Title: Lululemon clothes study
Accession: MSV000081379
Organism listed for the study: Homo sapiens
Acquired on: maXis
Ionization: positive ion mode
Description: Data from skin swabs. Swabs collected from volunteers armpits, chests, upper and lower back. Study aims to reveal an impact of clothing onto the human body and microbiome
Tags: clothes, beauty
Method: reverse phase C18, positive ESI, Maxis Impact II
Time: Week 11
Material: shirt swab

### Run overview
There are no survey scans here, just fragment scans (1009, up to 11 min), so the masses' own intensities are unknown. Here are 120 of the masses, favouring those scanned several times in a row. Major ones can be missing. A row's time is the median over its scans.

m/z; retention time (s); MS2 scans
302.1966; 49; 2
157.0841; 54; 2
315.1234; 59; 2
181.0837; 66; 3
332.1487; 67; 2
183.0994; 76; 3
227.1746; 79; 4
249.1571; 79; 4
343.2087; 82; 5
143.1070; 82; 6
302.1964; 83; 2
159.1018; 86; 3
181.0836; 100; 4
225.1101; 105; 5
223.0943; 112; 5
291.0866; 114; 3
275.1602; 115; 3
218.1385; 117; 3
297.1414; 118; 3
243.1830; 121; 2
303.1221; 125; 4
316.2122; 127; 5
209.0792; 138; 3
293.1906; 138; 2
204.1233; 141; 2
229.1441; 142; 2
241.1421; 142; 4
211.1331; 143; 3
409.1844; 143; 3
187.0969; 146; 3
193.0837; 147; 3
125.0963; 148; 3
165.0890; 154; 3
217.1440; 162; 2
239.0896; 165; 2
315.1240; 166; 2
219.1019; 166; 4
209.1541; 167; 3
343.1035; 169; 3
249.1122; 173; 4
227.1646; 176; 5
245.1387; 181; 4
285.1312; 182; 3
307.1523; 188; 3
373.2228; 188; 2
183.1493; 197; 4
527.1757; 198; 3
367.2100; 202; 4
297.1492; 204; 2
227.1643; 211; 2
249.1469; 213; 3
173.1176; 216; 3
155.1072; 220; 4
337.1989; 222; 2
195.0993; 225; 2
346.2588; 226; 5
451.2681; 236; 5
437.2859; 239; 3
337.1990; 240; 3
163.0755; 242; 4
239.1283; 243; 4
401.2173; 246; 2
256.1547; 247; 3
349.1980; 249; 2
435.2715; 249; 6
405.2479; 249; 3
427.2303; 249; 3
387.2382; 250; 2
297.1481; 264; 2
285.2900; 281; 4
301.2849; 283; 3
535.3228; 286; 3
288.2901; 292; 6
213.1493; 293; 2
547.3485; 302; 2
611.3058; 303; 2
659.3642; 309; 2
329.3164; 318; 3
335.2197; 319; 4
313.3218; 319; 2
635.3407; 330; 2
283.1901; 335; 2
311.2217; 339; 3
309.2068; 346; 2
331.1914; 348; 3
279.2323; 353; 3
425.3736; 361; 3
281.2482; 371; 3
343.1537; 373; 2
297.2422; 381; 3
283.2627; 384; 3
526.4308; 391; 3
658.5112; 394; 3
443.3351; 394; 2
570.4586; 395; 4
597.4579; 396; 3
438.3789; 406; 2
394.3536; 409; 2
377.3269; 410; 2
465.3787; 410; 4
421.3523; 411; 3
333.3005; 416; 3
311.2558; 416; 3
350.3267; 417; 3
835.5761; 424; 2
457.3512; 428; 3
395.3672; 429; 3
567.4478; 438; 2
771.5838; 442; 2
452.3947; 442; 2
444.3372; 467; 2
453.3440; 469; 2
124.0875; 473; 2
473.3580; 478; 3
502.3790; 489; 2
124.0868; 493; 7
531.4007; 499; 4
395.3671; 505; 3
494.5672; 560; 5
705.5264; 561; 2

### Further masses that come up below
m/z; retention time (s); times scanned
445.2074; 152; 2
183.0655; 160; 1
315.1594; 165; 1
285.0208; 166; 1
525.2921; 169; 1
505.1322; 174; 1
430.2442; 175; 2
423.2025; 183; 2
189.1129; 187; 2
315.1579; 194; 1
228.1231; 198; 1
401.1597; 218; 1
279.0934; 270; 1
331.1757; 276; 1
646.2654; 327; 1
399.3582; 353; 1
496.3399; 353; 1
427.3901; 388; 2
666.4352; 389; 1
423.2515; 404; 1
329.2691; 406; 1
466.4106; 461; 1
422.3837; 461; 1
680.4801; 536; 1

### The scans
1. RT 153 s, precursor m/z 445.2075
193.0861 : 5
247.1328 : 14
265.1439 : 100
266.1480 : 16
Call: [M+H]+ of C21H32O10; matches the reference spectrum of CC(C=CC1(O)C2(C)COC1(C)CC(OC1OC(CO)C(O)C(O)C1O)C2)=CC(=O)O. Stereochemistry is not determined.
Peak assignments:
- 193.0861 C11H13O3+
- 247.1328 C15H19O3+ (loss of C6H14O7)
- 265.1439 C15H21O4+ (loss of C6H12O6)

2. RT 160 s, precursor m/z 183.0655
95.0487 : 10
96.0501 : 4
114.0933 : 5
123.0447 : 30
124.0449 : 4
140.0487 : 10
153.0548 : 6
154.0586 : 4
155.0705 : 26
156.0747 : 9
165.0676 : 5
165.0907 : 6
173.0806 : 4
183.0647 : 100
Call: [M+H]+ of C9H10O4; a weak lead is Syringaldehyde, COc1cc(C=O)cc(OC)c1O or something close to it.
Ranked candidates for C9H10O4 [M+H]+:
- Syringaldehyde, COc1cc(C=O)cc(OC)c1O: 32%
- 1,6-dioxaspiro[4.4]nona-2,8-dien-4-yl acetate, CC(=O)OC1C=COC12C=CCO2: 13%
- 2-hydroxy-4,6-dimethoxybenzaldehyde, COc1cc(O)c(C=O)c(OC)c1: 4%
- other: 51%
Peak assignments:
- 95.0487 C6H7O+ (loss of C3H4O3)
- 123.0447 C7H7O2+ (loss of C2H4O2)
- 153.0548 C8H9O3+ (loss of CH2O)
- 155.0705 C8H11O3+ (loss of CO)
- 183.0647 C9H11O4+ (precursor)

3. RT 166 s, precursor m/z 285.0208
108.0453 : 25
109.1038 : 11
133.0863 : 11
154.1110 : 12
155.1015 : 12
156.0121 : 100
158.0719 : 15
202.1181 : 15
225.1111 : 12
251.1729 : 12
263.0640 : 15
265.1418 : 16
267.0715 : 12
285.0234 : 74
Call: [M+H]+ of C10H9ClN4O2S; best candidate, uncertain: Sulfachloropyridazine, Nc1ccc(S(=O)(=O)Nc2ccc(Cl)nn2)cc1.

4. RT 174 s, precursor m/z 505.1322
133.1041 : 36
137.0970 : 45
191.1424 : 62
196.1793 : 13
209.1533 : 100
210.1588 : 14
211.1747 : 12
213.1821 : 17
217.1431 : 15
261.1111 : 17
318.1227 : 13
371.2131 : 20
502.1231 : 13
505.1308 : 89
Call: [M+Na]+ of C22H26O12; a weak lead is 4-Hydroxy-2-methoxyphenol 1-O-(6-O-syringoyl)glucoside, COc1cc(O)ccc1OC1OC(COC(=O)c2cc(OC)c(O)c(OC)c2)C(O)C(O)C1O or something close to it. Likely class: Tannins. This ion alone may not settle the call.
Peak assignments:
- 137.0970 C9H13O+
- 217.1431 C11H21O4+
- 505.1308 C22H26NaO12+ (precursor)

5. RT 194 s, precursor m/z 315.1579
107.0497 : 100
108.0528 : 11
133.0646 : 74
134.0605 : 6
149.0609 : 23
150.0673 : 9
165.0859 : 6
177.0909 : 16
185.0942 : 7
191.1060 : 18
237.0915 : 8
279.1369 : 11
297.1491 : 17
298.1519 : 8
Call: Likely Platyphyllonol, O=C(CCc1ccc(O)cc1)CC(O)CCc1ccc(O)cc1 or a close isomer (C19H22O4, [M+H]+). Likely class: Diarylheptanoids.
Ranked candidates for C19H22O4 [M+H]+:
- Platyphyllonol, O=C(CCc1ccc(O)cc1)CC(O)CCc1ccc(O)cc1: 34%
- other: 66%
Peak assignments:
- 107.0497 C7H7O+
- 133.0646 C9H9O+ (loss of C10H14O3)
- 149.0609 C9H9O2+ (loss of C10H14O2)
- 177.0909 C11H13O2+ (loss of C8H10O2)
- 185.0942 C13H13O+ (loss of C6H10O3)
- 191.1060 C12H15O2+ (loss of C7H8O2)
- 237.0915 C16H13O2+
- 279.1369 C19H19O2+ (loss of 2 H2O)
- 297.1491 C19H21O3+ (loss of H2O)

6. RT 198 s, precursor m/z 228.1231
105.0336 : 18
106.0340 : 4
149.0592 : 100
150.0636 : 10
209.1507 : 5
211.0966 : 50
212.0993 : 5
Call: Likely 2-(2-Hydroxyethoxy)ethyl benzoate, O=C(OCCOCCO)c1ccccc1 (C11H14O4, [M+NH4]+).
Ranked candidates for C11H14O4 [M+NH4]+:
- 2-(2-Hydroxyethoxy)ethyl benzoate, O=C(OCCOCCO)c1ccccc1: 77%
- other: 23%
Peak assignments:
- 105.0336 C7H5O+ benzoyl
- 149.0592 C9H9O2+ (piece *CCOC(=O)c1ccccc1)
- 211.0966 C11H15O4+ (loss of NH3)

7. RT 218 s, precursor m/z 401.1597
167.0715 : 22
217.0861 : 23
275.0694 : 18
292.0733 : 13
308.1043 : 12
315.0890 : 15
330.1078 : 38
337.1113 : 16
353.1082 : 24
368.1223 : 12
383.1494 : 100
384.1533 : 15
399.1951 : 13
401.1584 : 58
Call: [M+H-H2O]+ of C22H26O8; best candidate, uncertain: syringaresinol, COc1cc(C2OCC3C(c4cc(OC)c(O)c(OC)c4)OCC23)cc(OC)c1O.
Ranked candidates for C22H26O8 [M+H-H2O]+:
- syringaresinol, COc1cc(C2OCC3C(c4cc(OC)c(O)c(OC)c4)OCC23)cc(OC)c1O: 52%
- other: 48%
Peak assignments:
- 167.0715 C9H11O3+
- 217.0861 C13H13O3+ (loss of C9H12O4)
- 315.0890 C17H15O6+ (loss of C5H10O)
- 383.1494 C22H23O6+ (loss of H2O)
- 401.1584 C22H25O7+ (precursor)

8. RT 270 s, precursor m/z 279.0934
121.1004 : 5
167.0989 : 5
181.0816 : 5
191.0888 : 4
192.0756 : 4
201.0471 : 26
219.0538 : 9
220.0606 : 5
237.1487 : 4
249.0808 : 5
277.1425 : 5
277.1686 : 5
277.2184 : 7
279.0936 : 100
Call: [M+H]+ of C18H15OP; best candidate, uncertain: Triphenylphosphine oxide, O=P(c1ccccc1)(c1ccccc1)c1ccccc1.

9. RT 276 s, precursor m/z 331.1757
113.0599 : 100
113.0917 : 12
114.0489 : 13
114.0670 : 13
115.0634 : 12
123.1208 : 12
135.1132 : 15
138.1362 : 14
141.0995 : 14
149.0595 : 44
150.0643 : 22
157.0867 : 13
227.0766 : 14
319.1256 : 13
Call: [M+H]+ of C16H26O7; best candidate, uncertain: Tetraethylene glycol dimethacrylate, C=C(C)C(=O)OCCOCCOCCOCCOC(=O)C(=C)C.

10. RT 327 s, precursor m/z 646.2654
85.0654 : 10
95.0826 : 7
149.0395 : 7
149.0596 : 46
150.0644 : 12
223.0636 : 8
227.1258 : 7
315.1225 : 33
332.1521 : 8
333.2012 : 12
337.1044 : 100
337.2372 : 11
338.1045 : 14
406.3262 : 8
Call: Likely Diethylene glycol dibenzoate, O=C(OCCOCCOC(=O)c1ccccc1)c1ccccc1 (C18H18O5, [2M+NH4]+). This ion alone may not settle the call.
Peak assignments:
- 85.0654 C5H9O+
- 149.0596 C9H9O2+ (piece *CCOC(=O)c1ccccc1)
- 227.1258 C12H19O4+
- 315.1225 C18H19O5+

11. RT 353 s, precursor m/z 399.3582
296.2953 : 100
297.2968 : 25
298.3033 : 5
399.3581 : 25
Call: Likely pendecamaine, CCCCCCCCCCCCCCCC(=O)NCCC[N+](C)(C)CC(=O)[O-] or a close isomer (C23H46N2O3, [M+H]+).
Peak assignments:
- 296.2953 C19H38NO+ (loss of C4H9NO2)
- 399.3581 C23H47N2O3+ (precursor)

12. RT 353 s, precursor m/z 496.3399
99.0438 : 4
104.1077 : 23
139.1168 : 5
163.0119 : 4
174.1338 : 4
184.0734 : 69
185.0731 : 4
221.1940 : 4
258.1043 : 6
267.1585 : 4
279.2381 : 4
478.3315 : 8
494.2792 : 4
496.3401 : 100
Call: lysophosphatidylcholine; LPC 16:0; C24H50NO7P; [M+H]+.
Peak assignments:
- 99.0438 C5H7O2+
- 104.1077 C5H14NO+
- 184.0734 C5H15NO4P+
- 267.1585 C15H23O4+
- 478.3315 C24H49NO6P+ (loss of H2O)
- 496.3401 C24H51NO7P+ (precursor)

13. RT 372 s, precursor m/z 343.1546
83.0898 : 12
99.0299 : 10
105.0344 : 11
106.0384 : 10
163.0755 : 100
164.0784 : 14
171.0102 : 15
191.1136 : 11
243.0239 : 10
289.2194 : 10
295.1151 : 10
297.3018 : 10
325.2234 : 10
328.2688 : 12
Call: Likely Di(propylene glycol) dibenzoate, CC(COCC(C)OC(=O)c1ccccc1)OC(=O)c1ccccc1 or a close isomer (C20H22O5, [M+H]+). Much of the strong signal is not assigned to this ion.

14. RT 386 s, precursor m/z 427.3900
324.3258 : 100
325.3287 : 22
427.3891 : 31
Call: [M+H]+ of C25H50N2O3; a weak lead is carboxymethyl-dimethyl-[3-(octadecanoylamino)propyl]azanium, CCCCCCCCCCCCCCCCCC(=O)NCCC[N+](C)(C)CC(=O)[O-] or something close to it.
Peak assignments:
- 324.3258 C21H42NO+ (loss of C4H9NO2)
- 427.3891 C25H51N2O3+ (precursor)

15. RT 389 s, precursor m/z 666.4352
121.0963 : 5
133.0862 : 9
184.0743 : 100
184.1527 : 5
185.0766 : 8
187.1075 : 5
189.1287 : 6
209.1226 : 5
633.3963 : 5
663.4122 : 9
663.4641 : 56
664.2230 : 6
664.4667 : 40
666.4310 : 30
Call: Probably PC 25:1;O2, C33H64NO10P, as [M+H]+. A better scan would help confirm this.
Peak assignments:
- 133.0862 C6H13O3+
- 189.1287 C13H17O+
- 666.4310 C33H65NO10P+ (precursor)

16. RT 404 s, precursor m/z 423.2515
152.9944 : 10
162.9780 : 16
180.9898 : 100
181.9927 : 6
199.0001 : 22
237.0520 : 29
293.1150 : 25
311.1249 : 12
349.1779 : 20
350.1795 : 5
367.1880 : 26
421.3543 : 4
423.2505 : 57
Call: Likely dibutyl 2-dibutoxyphosphorylbutanedioate, CCCCOC(=O)CC(C(=O)OCCCC)P(=O)(OCCCC)OCCCC (C20H39O7P, [M+H]+).
Ranked candidates for C20H39O7P [M+H]+:
- dibutyl 2-dibutoxyphosphorylbutanedioate, CCCCOC(=O)CC(C(=O)OCCCC)P(=O)(OCCCC)OCCCC: 76%
- other: 24%
Peak assignments:
- 152.9944 C3H6O5P+
- 162.9780 C4H4O5P+
- 180.9898 C4H6O6P+
- 199.0001 C4H8O7P+
- 237.0520 C8H14O6P+ (loss of C12H26O)
- 293.1150 C12H22O6P+ (loss of C8H18O)
- 311.1249 C12H24O7P+ (loss of C8H16)
- 349.1779 C16H30O6P+ (loss of C4H10O)
- 367.1880 C16H32O7P+ (loss of C4H8)
- 423.2505 C20H40O7P+ (precursor)

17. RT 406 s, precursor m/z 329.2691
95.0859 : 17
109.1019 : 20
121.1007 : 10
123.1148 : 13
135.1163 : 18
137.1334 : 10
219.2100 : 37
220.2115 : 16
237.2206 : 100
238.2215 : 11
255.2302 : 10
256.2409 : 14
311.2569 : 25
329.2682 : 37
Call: Probably MG 16:1, C19H36O4, as [M+H]+.
Peak assignments:
- 95.0859 C7H11+
- 109.1019 C8H13+
- 121.1007 C9H13+
- 135.1163 C10H15+
- 137.1334 C10H17+ (loss of C9H20O4)
- 219.2100 C16H27+
- 237.2206 C16H29O+ (loss of C3H8O3)
- 255.2302 C16H31O2+ (loss of C3H6O2)
- 311.2569 C19H35O3+ (loss of H2O)
- 329.2682 C19H37O4+ (precursor)

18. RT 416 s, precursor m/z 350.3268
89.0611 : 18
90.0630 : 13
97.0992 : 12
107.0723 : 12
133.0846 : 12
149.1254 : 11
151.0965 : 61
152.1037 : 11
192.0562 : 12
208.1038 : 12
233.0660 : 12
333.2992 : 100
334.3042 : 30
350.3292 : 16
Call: [M+NH4]+ of C19H40O4; a weak lead is 2-[2-(2-tridecoxyethoxy)ethoxy]ethanol, CCCCCCCCCCCCCOCCOCCOCCO or something close to it.
Peak assignments:
- 151.0965 C6H15O4+ (loss of C13H29N)
- 333.2992 C19H41O4+ (loss of NH3)
- 350.3292 C19H44NO4+ (precursor)

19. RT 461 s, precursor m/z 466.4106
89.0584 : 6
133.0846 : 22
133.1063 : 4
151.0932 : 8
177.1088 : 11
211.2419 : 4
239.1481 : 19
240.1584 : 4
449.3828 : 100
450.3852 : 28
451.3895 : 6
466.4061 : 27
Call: [M+NH4]+ of C25H52O6; a weak lead is CCCCCCCCCCCCCCCOCCOCCOCCOCCOCCO or something close to it. Likely class: Organooxygen compounds.
Peak assignments:
- 211.2419 C15H31+
- 239.1481 C10H23O6+
- 449.3828 C25H53O6+ (loss of NH3)
- 466.4061 C25H56NO6+ (precursor)

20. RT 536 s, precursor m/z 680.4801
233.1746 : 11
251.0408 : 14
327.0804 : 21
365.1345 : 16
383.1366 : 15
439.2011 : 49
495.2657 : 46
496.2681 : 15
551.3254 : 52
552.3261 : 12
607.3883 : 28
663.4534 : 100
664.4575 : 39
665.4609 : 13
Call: Likely Tris(2,4-di-tert-butylphenyl)phosphate, CC(C)(C)c1ccc(OP(=O)(Oc2ccc(C(C)(C)C)cc2C(C)(C)C)Oc2ccc(C(C)(C)C)cc2C(C)(C)C)c(C(C)(C)C)c1 (C42H63O4P, [M+NH4]+).
Ranked candidates for C42H63O4P [M+NH4]+:
- Tris(2,4-di-tert-butylphenyl)phosphate, CC(C)(C)c1ccc(OP(=O)(Oc2ccc(C(C)(C)C)cc2C(C)(C)C)Oc2ccc(C(C)(C)C)cc2C(C)(C)C)c(C(C)(C)C)c1: 78%
- other: 22%
Peak assignments:
- 383.1366 C22H24O4P+
- 439.2011 C26H32O4P+
- 495.2657 C30H40O4P+ (loss of C12H27N)
- 551.3254 C34H48O4P+ (loss of C8H19N)
- 607.3883 C38H56O4P+ (loss of C4H11N)
- 663.4534 C42H64O4P+ (loss of NH3)

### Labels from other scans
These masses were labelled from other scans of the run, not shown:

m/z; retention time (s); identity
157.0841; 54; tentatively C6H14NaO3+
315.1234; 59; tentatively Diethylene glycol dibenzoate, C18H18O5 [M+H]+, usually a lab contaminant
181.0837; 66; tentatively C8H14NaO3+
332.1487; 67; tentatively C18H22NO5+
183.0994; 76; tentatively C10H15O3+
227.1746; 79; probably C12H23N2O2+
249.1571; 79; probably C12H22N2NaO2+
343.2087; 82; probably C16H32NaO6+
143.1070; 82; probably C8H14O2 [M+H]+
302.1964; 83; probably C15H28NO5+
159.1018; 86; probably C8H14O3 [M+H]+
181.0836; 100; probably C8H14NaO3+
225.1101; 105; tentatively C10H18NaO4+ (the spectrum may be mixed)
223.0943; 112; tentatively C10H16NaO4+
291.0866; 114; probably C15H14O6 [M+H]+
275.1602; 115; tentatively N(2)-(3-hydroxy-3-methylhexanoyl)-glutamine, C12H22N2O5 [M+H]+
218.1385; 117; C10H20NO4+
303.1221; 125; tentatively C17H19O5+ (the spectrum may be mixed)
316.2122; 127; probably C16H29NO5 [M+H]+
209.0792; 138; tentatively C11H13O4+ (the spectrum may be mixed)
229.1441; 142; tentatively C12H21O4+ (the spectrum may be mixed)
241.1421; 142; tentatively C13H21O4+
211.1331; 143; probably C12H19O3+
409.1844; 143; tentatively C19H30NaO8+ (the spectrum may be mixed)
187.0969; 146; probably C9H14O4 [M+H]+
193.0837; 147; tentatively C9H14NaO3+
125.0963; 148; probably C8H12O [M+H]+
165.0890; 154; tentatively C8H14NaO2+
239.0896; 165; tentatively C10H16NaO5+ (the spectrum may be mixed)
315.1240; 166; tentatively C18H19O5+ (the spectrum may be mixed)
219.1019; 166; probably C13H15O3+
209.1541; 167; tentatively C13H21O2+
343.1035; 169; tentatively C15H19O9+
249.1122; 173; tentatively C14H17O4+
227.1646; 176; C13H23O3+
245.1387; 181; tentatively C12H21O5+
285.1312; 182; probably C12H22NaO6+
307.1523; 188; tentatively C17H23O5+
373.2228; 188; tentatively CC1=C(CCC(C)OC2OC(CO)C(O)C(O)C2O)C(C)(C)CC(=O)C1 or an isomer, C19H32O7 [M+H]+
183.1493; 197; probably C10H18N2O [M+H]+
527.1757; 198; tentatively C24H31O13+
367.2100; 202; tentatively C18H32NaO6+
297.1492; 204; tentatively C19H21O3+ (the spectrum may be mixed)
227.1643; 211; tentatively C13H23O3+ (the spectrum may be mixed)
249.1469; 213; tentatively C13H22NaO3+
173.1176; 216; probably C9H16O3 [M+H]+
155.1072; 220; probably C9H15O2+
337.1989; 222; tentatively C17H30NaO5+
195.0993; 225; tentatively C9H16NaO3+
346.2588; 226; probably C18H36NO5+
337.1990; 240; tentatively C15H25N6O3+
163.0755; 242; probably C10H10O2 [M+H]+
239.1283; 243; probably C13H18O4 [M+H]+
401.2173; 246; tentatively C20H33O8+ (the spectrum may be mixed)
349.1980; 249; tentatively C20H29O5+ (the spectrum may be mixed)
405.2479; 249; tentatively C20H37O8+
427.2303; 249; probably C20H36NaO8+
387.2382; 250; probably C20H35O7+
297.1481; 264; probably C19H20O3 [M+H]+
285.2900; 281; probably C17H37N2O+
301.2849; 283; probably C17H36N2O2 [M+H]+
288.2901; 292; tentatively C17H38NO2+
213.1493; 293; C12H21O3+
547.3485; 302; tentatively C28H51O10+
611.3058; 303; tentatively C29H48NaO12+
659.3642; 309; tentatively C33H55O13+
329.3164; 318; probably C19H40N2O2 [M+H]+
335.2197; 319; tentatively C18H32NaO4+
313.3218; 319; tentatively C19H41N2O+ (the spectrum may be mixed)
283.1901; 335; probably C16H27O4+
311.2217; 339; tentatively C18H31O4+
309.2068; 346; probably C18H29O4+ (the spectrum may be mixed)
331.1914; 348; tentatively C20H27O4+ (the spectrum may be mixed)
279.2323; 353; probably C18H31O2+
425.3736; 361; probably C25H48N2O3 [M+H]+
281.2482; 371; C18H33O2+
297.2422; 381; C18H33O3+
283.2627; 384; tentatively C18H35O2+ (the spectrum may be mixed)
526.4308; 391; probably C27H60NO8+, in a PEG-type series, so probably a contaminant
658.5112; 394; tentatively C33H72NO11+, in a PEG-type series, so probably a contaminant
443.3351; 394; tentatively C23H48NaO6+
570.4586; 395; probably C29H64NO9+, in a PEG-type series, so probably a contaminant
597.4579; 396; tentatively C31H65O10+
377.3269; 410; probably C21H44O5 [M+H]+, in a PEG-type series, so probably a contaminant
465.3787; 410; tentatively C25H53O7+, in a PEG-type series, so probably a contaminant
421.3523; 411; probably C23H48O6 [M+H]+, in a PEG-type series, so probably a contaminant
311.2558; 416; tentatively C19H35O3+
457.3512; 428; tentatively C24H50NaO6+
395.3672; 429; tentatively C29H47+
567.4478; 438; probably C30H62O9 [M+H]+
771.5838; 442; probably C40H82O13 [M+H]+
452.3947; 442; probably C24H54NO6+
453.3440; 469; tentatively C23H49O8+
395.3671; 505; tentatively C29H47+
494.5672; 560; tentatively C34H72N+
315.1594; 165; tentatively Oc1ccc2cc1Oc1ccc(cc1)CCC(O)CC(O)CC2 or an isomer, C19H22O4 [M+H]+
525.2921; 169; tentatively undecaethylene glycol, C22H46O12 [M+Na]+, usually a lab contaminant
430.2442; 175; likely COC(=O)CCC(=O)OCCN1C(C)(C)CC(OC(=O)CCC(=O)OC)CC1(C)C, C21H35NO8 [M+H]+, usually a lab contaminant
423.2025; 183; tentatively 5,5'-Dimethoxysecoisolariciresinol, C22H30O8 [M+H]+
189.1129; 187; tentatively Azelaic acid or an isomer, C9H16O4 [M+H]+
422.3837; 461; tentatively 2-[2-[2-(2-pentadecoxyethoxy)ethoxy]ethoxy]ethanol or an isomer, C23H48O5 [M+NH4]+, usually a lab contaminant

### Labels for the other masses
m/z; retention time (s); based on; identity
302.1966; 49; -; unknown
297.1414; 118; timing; probably [M+Na]+ of the molecule that gives 275.1602 (tentatively N(2)-(3-hydroxy-3-methylhexanoyl)-glutamine)
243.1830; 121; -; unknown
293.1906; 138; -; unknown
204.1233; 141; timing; probably [M+NH4]+ of the molecule that gives 187.0969 (C9H14O4)
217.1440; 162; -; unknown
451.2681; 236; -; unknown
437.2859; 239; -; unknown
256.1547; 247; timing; probably [M+NH4]+ of the molecule that gives 239.1283 (C13H18O4)
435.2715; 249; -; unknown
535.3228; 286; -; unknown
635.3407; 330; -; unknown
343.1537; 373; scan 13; likely Di(propylene glycol) dibenzoate or an isomer, C20H22O5 [M+H]+ (the spectrum may be mixed), usually a lab contaminant
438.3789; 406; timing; probably [M+NH4]+ of the molecule that gives 421.3523 (C23H48O6), in a PEG-type series, so probably a contaminant
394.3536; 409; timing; probably [M+NH4]+ of the molecule that gives 377.3269 (C21H44O5), in a PEG-type series, so probably a contaminant
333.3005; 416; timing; probably [M+H]+ of the molecule that gives 350.3267 (tentatively 2-[2-(2-tridecoxyethoxy)ethoxy]ethanol or an isomer), usually a lab contaminant
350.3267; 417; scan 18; tentatively 2-[2-(2-tridecoxyethoxy)ethoxy]ethanol or an isomer, C19H40O4 [M+NH4]+, usually a lab contaminant
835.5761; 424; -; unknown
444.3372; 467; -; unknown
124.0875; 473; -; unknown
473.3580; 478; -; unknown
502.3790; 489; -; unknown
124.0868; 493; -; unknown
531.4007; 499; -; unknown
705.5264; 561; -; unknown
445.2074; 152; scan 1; putatively CC(C=CC1(O)C2(C)COC1(C)CC(OC1OC(CO)C(O)C(O)C1O)C2)=CC(=O)O or an isomer, C21H32O10 [M+H]+
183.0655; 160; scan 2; tentatively Syringaldehyde or an isomer, C9H10O4 [M+H]+
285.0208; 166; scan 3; tentatively Sulfachloropyridazine, C10H9ClN4O2S [M+H]+, often an added standard
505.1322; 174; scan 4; tentatively 4-Hydroxy-2-methoxyphenol 1-O-(6-O-syringoyl)glucoside or an isomer, C22H26O12 [M+Na]+
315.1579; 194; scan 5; likely Platyphyllonol or an isomer, C19H22O4 [M+H]+
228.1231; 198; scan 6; likely 2-(2-Hydroxyethoxy)ethyl benzoate, C11H14O4 [M+NH4]+, usually a lab contaminant
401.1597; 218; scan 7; tentatively syringaresinol, C22H26O8 [M+H-H2O]+
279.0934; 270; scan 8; tentatively Triphenylphosphine oxide, C18H15OP [M+H]+, usually a lab contaminant
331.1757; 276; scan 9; tentatively Tetraethylene glycol dimethacrylate, C16H26O7 [M+H]+, usually a lab contaminant
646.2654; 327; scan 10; likely Diethylene glycol dibenzoate, C18H18O5 [2M+NH4]+, usually a lab contaminant
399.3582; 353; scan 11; likely pendecamaine or an isomer, C23H46N2O3 [M+H]+, usually a lab contaminant
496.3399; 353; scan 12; LPC 16:0, C24H50NO7P [M+H]+
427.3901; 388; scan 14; tentatively carboxymethyl-dimethyl-[3-(octadecanoylamino)propyl]azanium or an isomer, C25H50N2O3 [M+H]+, usually a lab contaminant
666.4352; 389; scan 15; likely PC 25:1;O2, C33H64NO10P [M+H]+
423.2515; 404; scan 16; likely dibutyl 2-dibutoxyphosphorylbutanedioate, C20H39O7P [M+H]+, usually a lab contaminant
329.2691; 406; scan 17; likely MG 16:1, C19H36O4 [M+H]+
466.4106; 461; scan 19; tentatively CCCCCCCCCCCCCCCOCCOCCOCCOCCOCCO or an isomer, C25H52O6 [M+NH4]+, usually a lab contaminant
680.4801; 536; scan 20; likely Tris(2,4-di-tert-butylphenyl)phosphate, C42H63O4P [M+NH4]+, usually a lab contaminant

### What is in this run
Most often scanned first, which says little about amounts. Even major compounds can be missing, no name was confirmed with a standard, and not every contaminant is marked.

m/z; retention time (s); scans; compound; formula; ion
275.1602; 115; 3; tentatively N(2)-(3-hydroxy-3-methylhexanoyl)-glutamine; C12H22N2O5; [M+H]+
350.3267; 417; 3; tentatively 2-[2-(2-tridecoxyethoxy)ethoxy]ethanol or an isomer, usually a lab contaminant; C19H40O4; [M+NH4]+
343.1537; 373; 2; likely Di(propylene glycol) dibenzoate or an isomer (the spectrum may be mixed), usually a lab contaminant; C20H22O5; [M+H]+
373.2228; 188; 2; tentatively CC1=C(CCC(C)OC2OC(CO)C(O)C(O)C2O)C(C)(C)CC(=O)C1 or an isomer; C19H32O7; [M+H]+
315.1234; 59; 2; tentatively Diethylene glycol dibenzoate, usually a lab contaminant; C18H18O5; [M+H]+
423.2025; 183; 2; tentatively 5,5'-Dimethoxysecoisolariciresinol; C22H30O8; [M+H]+
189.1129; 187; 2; tentatively Azelaic acid or an isomer; C9H16O4; [M+H]+
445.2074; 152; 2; putatively CC(C=CC1(O)C2(C)COC1(C)CC(OC1OC(CO)C(O)C(O)C1O)C2)=CC(=O)O or an isomer; C21H32O10; [M+H]+
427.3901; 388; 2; tentatively carboxymethyl-dimethyl-[3-(octadecanoylamino)propyl]azanium or an isomer, usually a lab contaminant; C25H50N2O3; [M+H]+
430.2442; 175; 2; likely COC(=O)CCC(=O)OCCN1C(C)(C)CC(OC(=O)CCC(=O)OC)CC1(C)C, usually a lab contaminant; C21H35NO8; [M+H]+
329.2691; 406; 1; likely MG 16:1; C19H36O4; [M+H]+
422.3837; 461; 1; tentatively 2-[2-[2-(2-pentadecoxyethoxy)ethoxy]ethoxy]ethanol or an isomer, usually a lab contaminant; C23H48O5; [M+NH4]+
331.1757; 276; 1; tentatively Tetraethylene glycol dimethacrylate, usually a lab contaminant; C16H26O7; [M+H]+
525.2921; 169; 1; tentatively undecaethylene glycol, usually a lab contaminant; C22H46O12; [M+Na]+
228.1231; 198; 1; likely 2-(2-Hydroxyethoxy)ethyl benzoate, usually a lab contaminant; C11H14O4; [M+NH4]+
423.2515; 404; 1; likely dibutyl 2-dibutoxyphosphorylbutanedioate, usually a lab contaminant; C20H39O7P; [M+H]+
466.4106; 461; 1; tentatively CCCCCCCCCCCCCCCOCCOCCOCCOCCOCCO or an isomer, usually a lab contaminant; C25H52O6; [M+NH4]+
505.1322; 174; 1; tentatively 4-Hydroxy-2-methoxyphenol 1-O-(6-O-syringoyl)glucoside or an isomer; C22H26O12; [M+Na]+
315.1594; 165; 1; tentatively Oc1ccc2cc1Oc1ccc(cc1)CCC(O)CC(O)CC2 or an isomer; C19H22O4; [M+H]+
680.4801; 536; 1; likely Tris(2,4-di-tert-butylphenyl)phosphate, usually a lab contaminant; C42H63O4P; [M+NH4]+
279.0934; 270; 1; tentatively Triphenylphosphine oxide, usually a lab contaminant; C18H15OP; [M+H]+
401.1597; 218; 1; tentatively syringaresinol; C22H26O8; [M+H-H2O]+
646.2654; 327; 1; likely Diethylene glycol dibenzoate, usually a lab contaminant; C18H18O5; [2M+NH4]+
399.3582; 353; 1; likely pendecamaine or an isomer, usually a lab contaminant; C23H46N2O3; [M+H]+
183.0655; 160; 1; tentatively Syringaldehyde or an isomer; C9H10O4; [M+H]+
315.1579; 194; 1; likely Platyphyllonol or an isomer; C19H22O4; [M+H]+
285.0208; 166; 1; tentatively Sulfachloropyridazine, often an added standard; C10H9ClN4O2S; [M+H]+
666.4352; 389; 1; likely PC 25:1;O2; C33H64NO10P; [M+H]+
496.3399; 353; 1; LPC 16:0; C24H50NO7P; [M+H]+